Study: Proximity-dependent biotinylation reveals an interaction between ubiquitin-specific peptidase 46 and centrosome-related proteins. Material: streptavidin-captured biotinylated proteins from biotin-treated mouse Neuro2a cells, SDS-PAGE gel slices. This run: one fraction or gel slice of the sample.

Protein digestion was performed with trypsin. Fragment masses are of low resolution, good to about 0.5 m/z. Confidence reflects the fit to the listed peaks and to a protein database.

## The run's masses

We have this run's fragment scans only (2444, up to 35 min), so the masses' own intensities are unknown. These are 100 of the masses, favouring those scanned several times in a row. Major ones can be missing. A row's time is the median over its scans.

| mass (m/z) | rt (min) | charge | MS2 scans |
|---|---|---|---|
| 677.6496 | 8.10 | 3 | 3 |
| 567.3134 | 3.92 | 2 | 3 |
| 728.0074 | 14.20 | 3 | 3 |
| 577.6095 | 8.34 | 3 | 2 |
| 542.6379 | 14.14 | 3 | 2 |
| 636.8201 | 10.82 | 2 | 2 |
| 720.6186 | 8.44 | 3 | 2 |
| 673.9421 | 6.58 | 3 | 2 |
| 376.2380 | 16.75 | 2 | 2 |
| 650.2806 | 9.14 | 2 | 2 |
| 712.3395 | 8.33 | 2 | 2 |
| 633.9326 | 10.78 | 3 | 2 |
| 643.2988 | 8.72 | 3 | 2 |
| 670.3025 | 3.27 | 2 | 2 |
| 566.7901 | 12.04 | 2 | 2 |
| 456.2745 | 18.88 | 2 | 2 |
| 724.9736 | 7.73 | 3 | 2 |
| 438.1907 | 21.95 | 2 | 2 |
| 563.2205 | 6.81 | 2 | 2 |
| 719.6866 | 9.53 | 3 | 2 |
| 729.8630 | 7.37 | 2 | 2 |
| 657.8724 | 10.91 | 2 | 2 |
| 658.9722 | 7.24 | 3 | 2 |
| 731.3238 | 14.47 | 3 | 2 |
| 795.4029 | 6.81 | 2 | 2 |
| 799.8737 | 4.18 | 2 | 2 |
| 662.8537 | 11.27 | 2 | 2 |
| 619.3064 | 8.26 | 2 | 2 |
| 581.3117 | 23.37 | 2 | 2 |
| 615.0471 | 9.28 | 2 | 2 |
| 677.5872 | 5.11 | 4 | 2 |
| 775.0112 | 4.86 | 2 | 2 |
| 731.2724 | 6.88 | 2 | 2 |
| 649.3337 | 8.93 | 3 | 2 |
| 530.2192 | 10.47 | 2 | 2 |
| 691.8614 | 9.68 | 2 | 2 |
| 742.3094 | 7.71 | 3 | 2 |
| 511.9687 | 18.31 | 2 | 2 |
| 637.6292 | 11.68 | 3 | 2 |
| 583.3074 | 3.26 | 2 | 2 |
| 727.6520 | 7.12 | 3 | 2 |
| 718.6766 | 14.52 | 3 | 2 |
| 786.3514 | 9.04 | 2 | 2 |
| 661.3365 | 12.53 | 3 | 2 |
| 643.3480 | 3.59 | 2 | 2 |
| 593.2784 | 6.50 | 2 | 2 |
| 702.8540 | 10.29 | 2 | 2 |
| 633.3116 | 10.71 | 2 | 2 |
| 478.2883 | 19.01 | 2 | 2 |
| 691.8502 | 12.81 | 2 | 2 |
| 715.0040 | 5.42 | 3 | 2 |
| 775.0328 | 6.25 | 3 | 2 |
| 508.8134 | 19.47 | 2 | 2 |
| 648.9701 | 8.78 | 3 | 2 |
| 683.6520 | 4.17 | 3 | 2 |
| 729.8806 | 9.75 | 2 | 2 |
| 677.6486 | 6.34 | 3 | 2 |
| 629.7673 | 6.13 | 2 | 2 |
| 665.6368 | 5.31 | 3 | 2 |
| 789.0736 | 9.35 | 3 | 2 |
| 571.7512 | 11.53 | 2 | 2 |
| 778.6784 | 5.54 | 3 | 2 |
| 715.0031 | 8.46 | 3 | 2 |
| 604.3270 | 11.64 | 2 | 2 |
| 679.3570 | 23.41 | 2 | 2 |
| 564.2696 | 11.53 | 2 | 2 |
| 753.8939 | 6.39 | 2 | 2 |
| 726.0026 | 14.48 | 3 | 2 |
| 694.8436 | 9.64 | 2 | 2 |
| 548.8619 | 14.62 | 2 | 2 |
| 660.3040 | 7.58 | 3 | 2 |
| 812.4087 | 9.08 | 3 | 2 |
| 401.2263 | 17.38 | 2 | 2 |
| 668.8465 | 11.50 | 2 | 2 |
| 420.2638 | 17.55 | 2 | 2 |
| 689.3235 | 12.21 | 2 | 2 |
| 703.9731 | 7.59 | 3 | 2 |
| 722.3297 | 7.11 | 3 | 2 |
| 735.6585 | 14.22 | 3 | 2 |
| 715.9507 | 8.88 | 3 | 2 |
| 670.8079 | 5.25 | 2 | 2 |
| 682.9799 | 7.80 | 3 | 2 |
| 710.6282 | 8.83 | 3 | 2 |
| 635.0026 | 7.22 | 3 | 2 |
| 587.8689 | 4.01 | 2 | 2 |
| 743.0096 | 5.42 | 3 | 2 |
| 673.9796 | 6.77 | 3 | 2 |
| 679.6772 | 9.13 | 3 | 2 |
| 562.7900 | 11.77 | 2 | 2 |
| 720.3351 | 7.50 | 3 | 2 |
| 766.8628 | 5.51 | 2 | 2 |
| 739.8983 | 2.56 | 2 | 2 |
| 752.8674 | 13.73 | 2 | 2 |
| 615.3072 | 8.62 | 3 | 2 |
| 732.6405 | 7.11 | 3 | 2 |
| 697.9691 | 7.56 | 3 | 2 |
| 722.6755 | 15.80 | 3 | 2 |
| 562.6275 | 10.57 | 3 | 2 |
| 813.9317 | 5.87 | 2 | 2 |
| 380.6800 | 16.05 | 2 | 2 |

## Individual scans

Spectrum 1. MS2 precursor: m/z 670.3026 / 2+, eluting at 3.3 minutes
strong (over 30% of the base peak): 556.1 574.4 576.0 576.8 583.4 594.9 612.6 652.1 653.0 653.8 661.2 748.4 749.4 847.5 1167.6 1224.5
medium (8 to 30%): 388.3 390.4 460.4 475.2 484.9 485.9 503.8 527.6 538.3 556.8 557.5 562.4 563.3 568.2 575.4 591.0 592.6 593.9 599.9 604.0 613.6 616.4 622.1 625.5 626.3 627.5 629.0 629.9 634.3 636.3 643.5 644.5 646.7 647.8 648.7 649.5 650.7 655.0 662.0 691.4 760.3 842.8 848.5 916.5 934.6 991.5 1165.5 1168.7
Leading candidate: SSSSGSVGESSSKGP (firm, 99%)
From: Keratin, type I cytoskeletal 10 (KRT10, P13645, Homo sapiens) (or a close relative), a common contaminant
Assigned peaks: 388.3 = y4, 475.2 = b6-18 or y5, 562.4 = y6, 563.3 = y6 isotope, 583.4 = y13^2+, 649.5 = b8, 661.2 = parent-18^2+, 691.4 = y7, 748.4 = y8, 749.4 = y8 isotope, 760.3 = b9-18, 847.5 = y9, 848.5 = y9 isotope, 934.6 = y10, 991.5 = y11, 1165.5 = y13, 1167.6 = b13, 1168.7 = b13 isotope, 1224.5 = b14

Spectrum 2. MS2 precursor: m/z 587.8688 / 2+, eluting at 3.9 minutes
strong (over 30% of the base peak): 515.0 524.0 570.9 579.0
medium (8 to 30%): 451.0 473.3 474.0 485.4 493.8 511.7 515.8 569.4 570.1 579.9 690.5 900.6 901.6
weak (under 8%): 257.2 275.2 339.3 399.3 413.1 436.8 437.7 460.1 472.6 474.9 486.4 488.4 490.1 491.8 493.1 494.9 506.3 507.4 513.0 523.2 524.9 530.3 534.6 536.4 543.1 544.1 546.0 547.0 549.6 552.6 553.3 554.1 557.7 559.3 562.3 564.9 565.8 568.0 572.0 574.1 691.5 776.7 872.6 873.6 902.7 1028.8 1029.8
Leading candidate: RLEYKPIKK (good, 90%)
From: Pyruvate carboxylase, mitochondrial (Pc, Q05920)
Assigned peaks: 257.2 = y2-18, 275.2 = y2, 399.3 = b3, 451.0 = b7^2+, 485.4 = y4, 515.0 = b8^2+, 562.3 = b4, 579.0 = parent-18^2+, 690.5 = b5, 691.5 = b5 isotope, 776.7 = y6, 900.6 = b7, 901.6 = b7 isotope, 1028.8 = b8, 1029.8 = b8 isotope

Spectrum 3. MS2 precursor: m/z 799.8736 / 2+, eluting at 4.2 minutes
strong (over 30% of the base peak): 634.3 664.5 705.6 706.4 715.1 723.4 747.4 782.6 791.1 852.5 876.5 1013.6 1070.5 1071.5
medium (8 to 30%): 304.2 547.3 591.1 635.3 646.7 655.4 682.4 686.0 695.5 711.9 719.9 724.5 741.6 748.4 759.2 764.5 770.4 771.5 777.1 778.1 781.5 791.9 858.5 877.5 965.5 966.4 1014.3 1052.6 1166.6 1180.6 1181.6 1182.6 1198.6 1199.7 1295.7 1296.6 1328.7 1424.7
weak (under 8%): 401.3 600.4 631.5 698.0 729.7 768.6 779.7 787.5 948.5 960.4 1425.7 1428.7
Leading candidate: AVTEQGHELSNEER (firm, 99%)
From: 14-3-3 protein beta/alpha (Ywhab, Q9CQV8)
Assigned peaks: 304.2 = y2, 401.3 = b4, 547.3 = y4, 634.3 = y5, 635.3 = y5 isotope, 664.5 = y11^2+, 715.1 = y12^2+, 723.4 = b7, 724.5 = b7 isotope, 747.4 = y6, 748.4 = y6 isotope, 764.5 = y13^2+, 791.1 = parent-18^2+, 852.5 = b8, 858.5 = y7-18, 876.5 = y7, 877.5 = y7 isotope, 948.5 = b9-17, 965.5 = b9, 966.4 = b9 isotope, 1013.6 = y8, 1052.6 = b10, 1070.5 = y9, 1071.5 = y9 isotope, 1166.6 = b11, 1180.6 = y10-18, 1181.6 = y10-17, 1182.6 = y10-17 isotope, 1198.6 = y10, 1199.7 = y10 isotope, 1295.7 = b12, 1296.6 = b12 isotope, 1424.7 = b13, 1425.7 = b13 isotope, 1428.7 = y12

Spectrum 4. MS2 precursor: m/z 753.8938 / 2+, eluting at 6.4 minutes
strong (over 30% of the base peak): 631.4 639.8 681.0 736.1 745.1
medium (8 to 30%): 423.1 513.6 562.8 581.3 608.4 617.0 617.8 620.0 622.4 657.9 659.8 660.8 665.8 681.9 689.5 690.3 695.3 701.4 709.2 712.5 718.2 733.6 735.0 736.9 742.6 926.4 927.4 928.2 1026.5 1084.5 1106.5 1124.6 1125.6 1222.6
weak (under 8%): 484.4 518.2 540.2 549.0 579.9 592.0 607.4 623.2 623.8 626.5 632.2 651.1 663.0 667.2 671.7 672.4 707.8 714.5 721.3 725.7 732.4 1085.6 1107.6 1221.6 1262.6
Leading candidate: ERHPGSFDVVHVK (firm, 99%)
From: Small ribosomal subunit protein eS4 (Rps4x, P62702)
Assigned peaks: 423.1 = b3, 581.3 = y5, 631.4 = b11^2+, 681.0 = b12^2+, 689.5 = y12^2+, 745.1 = parent-18^2+, 926.4 = b8, 927.4 = b8 isotope, 1084.5 = y10, 1085.6 = y10 isotope, 1106.5 = b10-18, 1124.6 = b10, 1125.6 = b10 isotope, 1221.6 = y11

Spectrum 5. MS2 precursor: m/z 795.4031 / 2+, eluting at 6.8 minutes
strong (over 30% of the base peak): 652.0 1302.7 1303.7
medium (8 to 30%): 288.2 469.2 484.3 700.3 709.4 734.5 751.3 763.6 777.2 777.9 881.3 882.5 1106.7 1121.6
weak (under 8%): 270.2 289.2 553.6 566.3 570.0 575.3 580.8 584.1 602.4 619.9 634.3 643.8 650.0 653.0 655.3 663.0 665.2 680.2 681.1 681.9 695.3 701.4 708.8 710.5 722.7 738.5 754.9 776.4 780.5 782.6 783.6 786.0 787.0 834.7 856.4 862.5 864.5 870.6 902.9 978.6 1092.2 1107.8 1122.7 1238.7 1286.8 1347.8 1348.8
Leading candidate: GGKPEPPAM[Oxidation]PQPVPTA (firm, 99%)
From: Small ribosomal subunit protein uS3 (Rps3, P62908)
Assigned peaks: 270.2 = y3-18, 288.2 = y3, 469.2 = b5, 484.3 = y5, 566.3 = b6, 652.0 = b13^2+, 700.3 = b14^2+, 709.4 = y7, 710.5 = y7 isotope, 734.5 = b8, 738.5 = y14^2+, 856.4 = y8, 881.3 = b9, 978.6 = b10, 1106.7 = b11, 1107.8 = b11 isotope, 1121.6 = y11, 1122.7 = y11 isotope, 1302.7 = b13, 1303.7 = b13 isotope, 1347.8 = y13, 1348.8 = y13 isotope

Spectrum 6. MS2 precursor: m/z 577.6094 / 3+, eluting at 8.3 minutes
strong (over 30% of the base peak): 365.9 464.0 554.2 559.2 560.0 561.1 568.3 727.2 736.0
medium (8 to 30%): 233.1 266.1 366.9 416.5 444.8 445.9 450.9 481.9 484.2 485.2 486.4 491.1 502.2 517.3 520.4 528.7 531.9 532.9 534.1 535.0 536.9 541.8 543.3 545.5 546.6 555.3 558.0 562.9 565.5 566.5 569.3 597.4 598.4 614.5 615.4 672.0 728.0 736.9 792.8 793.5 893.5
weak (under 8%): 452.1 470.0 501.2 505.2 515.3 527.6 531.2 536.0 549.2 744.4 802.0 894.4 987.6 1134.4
Leading candidate: FLQDHGSDSFLAEHK (firm, 99%)
From: Peptidyl-prolyl cis-trans isomerase FKBP3 (Fkbp3, Q62446)
Assigned peaks: 233.1 = a2, 416.5 = y7^2+, 450.9 = b8^2+, 484.2 = y4, 491.1 = y13^3+, 517.3 = y9^2+, 559.2 = b10-18^2+ or b10-17^2+, 597.4 = y5, 614.5 = y11^2+, 672.0 = y12^2+, 736.0 = y13^2+, 744.4 = y6, 792.8 = b14^2+ or y14^2+, 987.6 = b9, 1134.4 = b10

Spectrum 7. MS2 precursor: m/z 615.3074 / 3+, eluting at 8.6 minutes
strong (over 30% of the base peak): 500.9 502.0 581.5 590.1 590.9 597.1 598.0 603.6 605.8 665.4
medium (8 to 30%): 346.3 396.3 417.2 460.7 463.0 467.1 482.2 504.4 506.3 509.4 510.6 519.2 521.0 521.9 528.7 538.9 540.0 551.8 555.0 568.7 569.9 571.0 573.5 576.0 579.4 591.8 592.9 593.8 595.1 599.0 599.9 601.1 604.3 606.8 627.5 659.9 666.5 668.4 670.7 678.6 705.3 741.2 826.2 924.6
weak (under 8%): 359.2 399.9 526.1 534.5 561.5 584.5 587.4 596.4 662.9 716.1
Leading candidate: APQVIGVMQSQNSSAGNR (firm, 99%)
From: Cleavage and polyadenylation specificity factor subunit 4 (Cpsf4, Q8BQZ5)
Assigned peaks: 346.3 = y3, 396.3 = b4, 417.2 = y4, 460.7 = y9^2+, 463.0 = b9^2+, 504.4 = y5, 506.3 = b10^2+, 509.4 = b5, 561.5 = b11-18^2+, 590.1 = y11^2+, 627.5 = b12^2+, 665.4 = b7, 666.5 = b7 isotope, 668.4 = y13^2+, 705.3 = y7, 924.6 = b9

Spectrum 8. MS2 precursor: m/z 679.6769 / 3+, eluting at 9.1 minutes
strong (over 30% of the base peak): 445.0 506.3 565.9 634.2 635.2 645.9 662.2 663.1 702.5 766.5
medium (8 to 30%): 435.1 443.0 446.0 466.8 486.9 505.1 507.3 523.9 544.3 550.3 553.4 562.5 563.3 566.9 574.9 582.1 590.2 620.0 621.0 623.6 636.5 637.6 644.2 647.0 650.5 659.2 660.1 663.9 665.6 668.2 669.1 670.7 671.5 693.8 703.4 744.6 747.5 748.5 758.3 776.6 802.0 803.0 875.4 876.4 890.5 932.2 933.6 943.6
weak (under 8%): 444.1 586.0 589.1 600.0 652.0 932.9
Leading candidate: IHNANPELTDGQIQAM[Oxidation]LR (firm, 99%)
From: Acetyl-CoA carboxylase 1 (Acaca, Q5SWU9)
Assigned peaks: 435.1 = y3, 445.0 = b8^2+, 506.3 = y4, 507.3 = y4 isotope, 550.3 = b5, 553.4 = b10^2+, 574.9 = y10^2+, 634.2 = y5, 635.2 = y5 isotope, 645.9 = b12^2+, 702.5 = b13^2+, 744.6 = y13^2+, 747.5 = y6, 748.5 = y6 isotope, 766.5 = b14^2+, 875.4 = y7 or b16^2+

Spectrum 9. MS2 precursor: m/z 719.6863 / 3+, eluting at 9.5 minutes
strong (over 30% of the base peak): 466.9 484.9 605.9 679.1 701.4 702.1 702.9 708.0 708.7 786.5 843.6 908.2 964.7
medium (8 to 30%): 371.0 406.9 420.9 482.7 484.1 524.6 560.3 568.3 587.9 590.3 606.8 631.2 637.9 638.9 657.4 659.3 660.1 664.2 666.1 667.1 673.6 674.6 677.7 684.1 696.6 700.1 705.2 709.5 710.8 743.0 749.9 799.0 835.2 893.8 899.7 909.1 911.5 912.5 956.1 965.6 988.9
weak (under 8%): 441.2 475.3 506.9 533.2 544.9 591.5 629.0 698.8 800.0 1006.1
Leading candidate: QTIENSQGAYQEAFDISKK (firm, 99%)
From: 14-3-3 protein theta (Ywhaq, P68254)
Assigned peaks: 475.3 = y4, 533.2 = y9^2+, 568.3 = b5-18, 590.3 = y5, 605.9 = y16^3+ or y10-18^2+, 679.1 = y12^2+, 702.1 = b13-18^2+, 710.8 = b13^2+, 743.0 = y13^2+, 786.5 = y14^2+, 843.6 = y15^2+, 908.2 = y16^2+, 964.7 = y17^2+

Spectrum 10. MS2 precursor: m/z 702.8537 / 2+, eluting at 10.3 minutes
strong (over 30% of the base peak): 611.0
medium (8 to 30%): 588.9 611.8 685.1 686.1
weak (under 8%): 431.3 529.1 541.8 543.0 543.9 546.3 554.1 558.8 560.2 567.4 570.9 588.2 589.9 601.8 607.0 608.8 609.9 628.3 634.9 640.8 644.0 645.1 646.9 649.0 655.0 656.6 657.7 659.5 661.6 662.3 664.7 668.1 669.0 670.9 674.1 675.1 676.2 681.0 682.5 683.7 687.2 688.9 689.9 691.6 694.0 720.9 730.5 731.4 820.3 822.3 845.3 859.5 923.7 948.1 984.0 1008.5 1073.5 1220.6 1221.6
Leading candidate: LAPDYDALDVANK (firm, 99%)
From: Large ribosomal subunit protein uL23 (Rpl23a, P62751)
Assigned peaks: 431.3 = y4, 560.2 = b5, 611.0 = y11^2+, 659.5 = y6, 694.0 = parent-18^2+, 1220.6 = y11, 1221.6 = y11 isotope

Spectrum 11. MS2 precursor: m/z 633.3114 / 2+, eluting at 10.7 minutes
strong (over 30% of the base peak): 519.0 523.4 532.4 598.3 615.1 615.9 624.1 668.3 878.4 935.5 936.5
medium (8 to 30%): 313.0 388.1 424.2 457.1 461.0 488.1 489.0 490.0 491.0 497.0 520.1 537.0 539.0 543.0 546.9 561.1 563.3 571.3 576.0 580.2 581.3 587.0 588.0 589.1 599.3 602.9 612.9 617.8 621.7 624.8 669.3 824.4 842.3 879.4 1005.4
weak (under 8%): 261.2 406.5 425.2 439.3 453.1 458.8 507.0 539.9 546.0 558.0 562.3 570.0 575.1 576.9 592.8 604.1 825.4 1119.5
Leading candidate: DSQGPLPFYNK (firm, 99%)
From: Mitochondrial dicarboxylate carrier (Slc25a10, Q9QZD8)
Assigned peaks: 261.2 = y2, 313.0 = b3-18, 388.1 = b4, 424.2 = y3, 425.2 = y3 isotope, 532.4 = y9^2+, 571.3 = y4, 576.0 = y10^2+, 580.2 = b6-18, 598.3 = b6, 599.3 = b6 isotope, 624.1 = parent-18^2+, 668.3 = y5, 669.3 = y5 isotope, 824.4 = b8-18, 842.3 = b8, 878.4 = y7, 879.4 = y7 isotope, 935.5 = y8, 936.5 = y8 isotope, 1005.4 = b9, 1119.5 = b10

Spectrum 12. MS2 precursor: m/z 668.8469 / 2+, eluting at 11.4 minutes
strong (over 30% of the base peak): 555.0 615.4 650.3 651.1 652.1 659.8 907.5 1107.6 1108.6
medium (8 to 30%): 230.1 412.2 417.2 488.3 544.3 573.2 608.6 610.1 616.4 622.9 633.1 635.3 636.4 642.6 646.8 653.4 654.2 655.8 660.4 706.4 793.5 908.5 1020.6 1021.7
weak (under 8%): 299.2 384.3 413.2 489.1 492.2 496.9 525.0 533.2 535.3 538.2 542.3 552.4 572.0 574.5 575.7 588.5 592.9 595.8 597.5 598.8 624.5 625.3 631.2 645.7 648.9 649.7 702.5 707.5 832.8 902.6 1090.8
Leading candidate: TQSINSAFAELR (firm, 99%)
From: Heart- and neural crest derivatives-expressed protein 2 (Hand2, Q61039)
Assigned peaks: 230.1 = b2, 299.2 = b3-18, 412.2 = b4-18, 417.2 = y3, 488.3 = y4, 489.1 = y4 isotope, 544.3 = b5, 631.2 = b6, 635.3 = y5, 636.4 = y5 isotope, 659.8 = parent-18^2+, 702.5 = b7, 706.4 = y6, 707.5 = y6 isotope, 793.5 = y7, 902.6 = b9-18, 907.5 = y8, 908.5 = y8 isotope, 1020.6 = y9, 1021.7 = y9 isotope, 1107.6 = y10, 1108.6 = y10 isotope

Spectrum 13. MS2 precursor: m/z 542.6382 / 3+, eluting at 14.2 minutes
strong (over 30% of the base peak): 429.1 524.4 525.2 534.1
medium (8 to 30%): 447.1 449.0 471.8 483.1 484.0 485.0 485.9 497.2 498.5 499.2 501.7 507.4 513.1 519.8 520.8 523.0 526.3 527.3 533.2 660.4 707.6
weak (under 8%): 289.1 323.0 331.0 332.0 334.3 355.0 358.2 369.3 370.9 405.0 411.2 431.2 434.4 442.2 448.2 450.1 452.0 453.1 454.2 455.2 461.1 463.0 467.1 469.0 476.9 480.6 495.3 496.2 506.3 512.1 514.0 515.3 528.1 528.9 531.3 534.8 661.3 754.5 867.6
Leading candidate: LVPELDTVVPLESSK (good, 90%)
From: Propionyl-CoA carboxylase beta chain, mitochondrial (Pccb, Q99MN9)
Assigned peaks: 484.0 = b9^2+, 524.4 = a5, 660.4 = y6, 661.3 = y6 isotope, 707.6 = y13^2+, 867.6 = b8

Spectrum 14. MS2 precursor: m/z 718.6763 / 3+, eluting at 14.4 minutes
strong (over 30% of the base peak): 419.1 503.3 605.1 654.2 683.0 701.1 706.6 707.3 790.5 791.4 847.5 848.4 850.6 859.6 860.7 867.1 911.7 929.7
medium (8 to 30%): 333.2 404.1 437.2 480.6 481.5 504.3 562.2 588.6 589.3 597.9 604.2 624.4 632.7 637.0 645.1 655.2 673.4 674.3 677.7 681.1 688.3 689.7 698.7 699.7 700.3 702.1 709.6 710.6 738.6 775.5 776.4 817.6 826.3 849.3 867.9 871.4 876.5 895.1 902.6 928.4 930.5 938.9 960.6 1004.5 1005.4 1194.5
Leading candidate: YDSAPATDGSGTALGWTVAWK (firm, 99%)
From: Streptavidin (P22629, Streptomyces avidinii), a common contaminant
Assigned peaks: 333.2 = y2, 404.1 = y3, 419.1 = b4-18, 437.2 = b4, 503.3 = y4, 504.3 = y4 isotope, 562.2 = b12^2+, 597.9 = b13^2+, 604.2 = y5, 605.1 = b6, 654.2 = b14^2+, 683.0 = b15^2+, 688.3 = b7-18, 775.5 = y15^2+, 790.5 = y6, 791.4 = y6 isotope, 826.3 = b17^2+, 847.5 = y7, 848.4 = y7 isotope, 859.6 = y17^2+, 867.1 = b18-18^2+, 895.1 = y18^2+, 902.6 = b19-18^2+, 911.7 = b19^2+, 938.9 = y19^2+, 960.6 = y8, 1004.5 = b20^2+, 1194.5 = b13

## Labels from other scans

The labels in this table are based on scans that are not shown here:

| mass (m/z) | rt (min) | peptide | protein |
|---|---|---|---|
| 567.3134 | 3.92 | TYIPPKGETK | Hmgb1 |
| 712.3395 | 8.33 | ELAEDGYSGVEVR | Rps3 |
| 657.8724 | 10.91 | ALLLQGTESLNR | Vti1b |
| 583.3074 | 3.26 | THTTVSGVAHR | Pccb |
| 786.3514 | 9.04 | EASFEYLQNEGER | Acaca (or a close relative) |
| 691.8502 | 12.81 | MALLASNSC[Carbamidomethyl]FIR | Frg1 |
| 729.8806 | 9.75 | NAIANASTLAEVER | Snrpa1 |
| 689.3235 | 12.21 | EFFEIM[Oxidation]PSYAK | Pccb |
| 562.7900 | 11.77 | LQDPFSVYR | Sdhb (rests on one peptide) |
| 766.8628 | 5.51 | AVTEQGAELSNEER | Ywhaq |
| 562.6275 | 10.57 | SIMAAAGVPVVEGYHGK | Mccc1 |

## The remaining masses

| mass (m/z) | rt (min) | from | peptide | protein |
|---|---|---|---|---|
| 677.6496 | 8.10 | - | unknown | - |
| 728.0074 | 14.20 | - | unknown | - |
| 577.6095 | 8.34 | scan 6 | FLQDHGSDSFLAEHK | Fkbp3 |
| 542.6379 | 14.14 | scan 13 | LVPELDTVVPLESSK | Pccb |
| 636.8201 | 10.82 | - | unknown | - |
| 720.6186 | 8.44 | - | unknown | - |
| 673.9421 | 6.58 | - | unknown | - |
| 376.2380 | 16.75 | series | likely a PEG-type polymer or detergent, in a series with steps of C2H4O | - |
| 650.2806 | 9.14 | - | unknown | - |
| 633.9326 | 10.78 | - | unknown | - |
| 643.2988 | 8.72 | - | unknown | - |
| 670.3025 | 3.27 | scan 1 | SSSSGSVGESSSKGP | KRT10 of Homo sapiens (or a close relative), a contaminant |
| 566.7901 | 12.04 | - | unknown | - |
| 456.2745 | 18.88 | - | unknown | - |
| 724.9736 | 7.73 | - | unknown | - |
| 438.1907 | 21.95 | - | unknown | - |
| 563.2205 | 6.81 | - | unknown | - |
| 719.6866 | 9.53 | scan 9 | QTIENSQGAYQEAFDISKK | Ywhaq |
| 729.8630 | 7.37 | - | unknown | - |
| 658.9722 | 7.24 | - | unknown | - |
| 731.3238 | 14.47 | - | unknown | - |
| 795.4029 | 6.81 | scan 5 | GGKPEPPAM[Oxidation]PQPVPTA | Rps3 |
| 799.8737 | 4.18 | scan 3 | AVTEQGHELSNEER | Ywhab |
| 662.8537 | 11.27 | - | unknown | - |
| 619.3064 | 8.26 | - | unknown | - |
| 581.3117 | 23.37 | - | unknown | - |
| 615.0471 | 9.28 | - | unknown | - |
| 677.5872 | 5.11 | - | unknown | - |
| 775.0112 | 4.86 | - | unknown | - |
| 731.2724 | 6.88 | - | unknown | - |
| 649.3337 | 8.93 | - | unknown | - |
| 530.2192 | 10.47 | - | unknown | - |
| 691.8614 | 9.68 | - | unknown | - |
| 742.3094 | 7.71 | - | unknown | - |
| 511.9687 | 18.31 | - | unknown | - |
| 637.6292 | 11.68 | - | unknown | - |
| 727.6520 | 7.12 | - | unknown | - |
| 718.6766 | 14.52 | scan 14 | YDSAPATDGSGTALGWTVAWK | Streptavidin (P22629) of Streptomyces avidinii, a contaminant |
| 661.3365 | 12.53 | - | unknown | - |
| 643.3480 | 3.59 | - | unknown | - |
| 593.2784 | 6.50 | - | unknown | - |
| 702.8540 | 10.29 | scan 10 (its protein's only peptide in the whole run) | LAPDYDALDVANK | Rpl23a (rests on one peptide) |
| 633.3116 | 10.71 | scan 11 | DSQGPLPFYNK | Slc25a10 |
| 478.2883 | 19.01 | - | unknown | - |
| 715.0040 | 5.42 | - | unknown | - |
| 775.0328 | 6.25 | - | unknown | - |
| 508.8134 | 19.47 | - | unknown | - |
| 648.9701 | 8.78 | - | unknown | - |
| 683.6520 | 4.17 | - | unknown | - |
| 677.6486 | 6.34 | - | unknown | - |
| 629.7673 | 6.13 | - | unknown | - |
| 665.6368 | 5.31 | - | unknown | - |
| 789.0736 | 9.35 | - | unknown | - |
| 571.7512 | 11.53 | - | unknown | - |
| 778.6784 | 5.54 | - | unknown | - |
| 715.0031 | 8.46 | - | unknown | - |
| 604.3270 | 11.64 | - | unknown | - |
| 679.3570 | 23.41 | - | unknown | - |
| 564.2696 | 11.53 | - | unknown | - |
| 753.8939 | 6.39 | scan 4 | ERHPGSFDVVHVK | Rps4x |
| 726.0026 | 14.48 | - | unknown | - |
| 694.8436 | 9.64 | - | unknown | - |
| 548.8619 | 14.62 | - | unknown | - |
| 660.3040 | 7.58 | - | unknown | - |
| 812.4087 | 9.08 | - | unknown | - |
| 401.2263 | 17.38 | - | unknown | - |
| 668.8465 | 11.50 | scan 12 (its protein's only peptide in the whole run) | TQSINSAFAELR | Hand2 (rests on one peptide) |
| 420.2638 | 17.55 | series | likely a PEG-type polymer or detergent, in a series with steps of C2H4O | - |
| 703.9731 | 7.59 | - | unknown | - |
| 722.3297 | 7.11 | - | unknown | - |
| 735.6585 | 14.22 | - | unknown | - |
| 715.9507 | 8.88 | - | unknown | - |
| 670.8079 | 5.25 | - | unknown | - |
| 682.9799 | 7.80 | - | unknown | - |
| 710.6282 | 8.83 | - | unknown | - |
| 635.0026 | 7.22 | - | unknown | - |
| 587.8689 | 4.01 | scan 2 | RLEYKPIKK | Pc |
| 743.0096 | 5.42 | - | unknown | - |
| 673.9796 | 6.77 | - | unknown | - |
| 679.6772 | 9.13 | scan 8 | IHNANPELTDGQIQAM[Oxidation]LR | Acaca |
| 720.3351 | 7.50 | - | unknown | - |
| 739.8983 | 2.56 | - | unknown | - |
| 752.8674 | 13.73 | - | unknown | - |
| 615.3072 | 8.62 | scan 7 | APQVIGVMQSQNSSAGNR | Cpsf4 |
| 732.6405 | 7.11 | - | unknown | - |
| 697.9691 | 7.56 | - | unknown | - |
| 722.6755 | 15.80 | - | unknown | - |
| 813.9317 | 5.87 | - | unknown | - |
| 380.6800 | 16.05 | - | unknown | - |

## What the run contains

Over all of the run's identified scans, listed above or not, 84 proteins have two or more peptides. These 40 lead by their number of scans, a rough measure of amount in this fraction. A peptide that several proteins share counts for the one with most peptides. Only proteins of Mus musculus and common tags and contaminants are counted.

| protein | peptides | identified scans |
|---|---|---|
| Streptavidin (P22629, Streptomyces avidinii), a common contaminant | 9 | 32 |
| Acetyl-CoA carboxylase 1 (Acaca, Q5SWU9) | 23 | 28 |
| Pyruvate carboxylase, mitochondrial (Pc, Q05920) | 22 | 28 |
| Propionyl-CoA carboxylase beta chain, mitochondrial (Pccb, Q99MN9) | 18 | 27 |
| Small ribosomal subunit protein uS3 (Rps3, P62908) | 16 | 18 |
| Small ribosomal subunit protein eS4 (Rps4x, P62702) | 14 | 18 |
| Methylcrotonoyl-CoA carboxylase beta chain, mitochondrial (Mccc2, Q3ULD5) | 13 | 15 |
| Keratin, type II cytoskeletal 1 (KRT1, P04264, Homo sapiens), a common contaminant | 13 | 15 |
| Methylcrotonoyl-CoA carboxylase subunit alpha, mitochondrial (Mccc1, Q99MR8) | 11 | 15 |
| Trypsin (P00761, Sus scrofa), a common contaminant | 3 | 14 |
| HAUS augmin-like complex subunit 1 (Haus1, Q8BHX1) | 11 | 13 |
| High mobility group protein B2 (Hmgb2, P30681) | 10 | 12 |
| Keratin, type I cytoskeletal 10 (KRT10, P13645, Homo sapiens), a common contaminant | 10 | 12 |
| Large ribosomal subunit protein uL1 (Rpl10a, P53026) | 11 | 11 |
| Propionyl-CoA carboxylase alpha chain, mitochondrial (Pcca, Q91ZA3) | 11 | 11 |
| ADP/ATP translocase 1 (Slc25a4, P48962) | 9 | 11 |
| Peptidyl-prolyl cis-trans isomerase FKBP3 (Fkbp3, Q62446) | 8 | 11 |
| 14-3-3 protein gamma (Ywhag, P61982) | 9 | 10 |
| DnaJ homolog subfamily B member 6 (Dnajb6, O54946) | 9 | 9 |
| Electron transfer flavoprotein subunit beta (Etfb, Q9DCW4) | 8 | 8 |
| 14-3-3 protein zeta/delta (Ywhaz, P63101) | 7 | 8 |
| Eukaryotic translation initiation factor 4E type 2 (Eif4e2, Q8BMB3) | 6 | 8 |
| Stomatin (Stom, P54116) | 6 | 8 |
| Calcyclin-binding protein (Cacybp, Q9CXW3) | 7 | 7 |
| Signal recognition particle receptor subunit beta (Srprb, P47758) | 7 | 7 |
| U2 small nuclear ribonucleoprotein A' (Snrpa1, P57784) | 6 | 7 |
| WD repeat-containing protein 20 (Wdr20, Q3UWE6) | 6 | 7 |
| High mobility group protein B1 (Hmgb1, P63158) | 4 | 7 |
| Prohibitin 1 (Phb1, P67778) | 6 | 6 |
| Large ribosomal subunit protein eL13 (Rpl13, P47963) | 6 | 6 |
| Cleavage and polyadenylation specificity factor subunit 4 (Cpsf4, Q8BQZ5) | 5 | 6 |
| Putative RNA-binding protein Luc7-like 2 (Luc7l2, Q7TNC4) | 5 | 5 |
| Arpin (Arpin, Q9D0A3) | 5 | 5 |
| General transcription factor IIF subunit 2 (Gtf2f2, Q8R0A0) | 4 | 5 |
| Peroxiredoxin-4 (Prdx4, O08807) | 4 | 5 |
| Protein NipSnap homolog 1 (Nipsnap1, O55125) | 3 | 5 |
| 14-3-3 protein beta/alpha (Ywhab, Q9CQV8) | 3 | 5 |
| 14-3-3 protein theta (Ywhaq, P68254) | 3 | 5 |
| Small ribosomal subunit protein eS25 (Rps25, P62852) | 4 | 4 |
| Heat shock cognate 71 kDa protein (Hspa8, P63017) | 4 | 4 |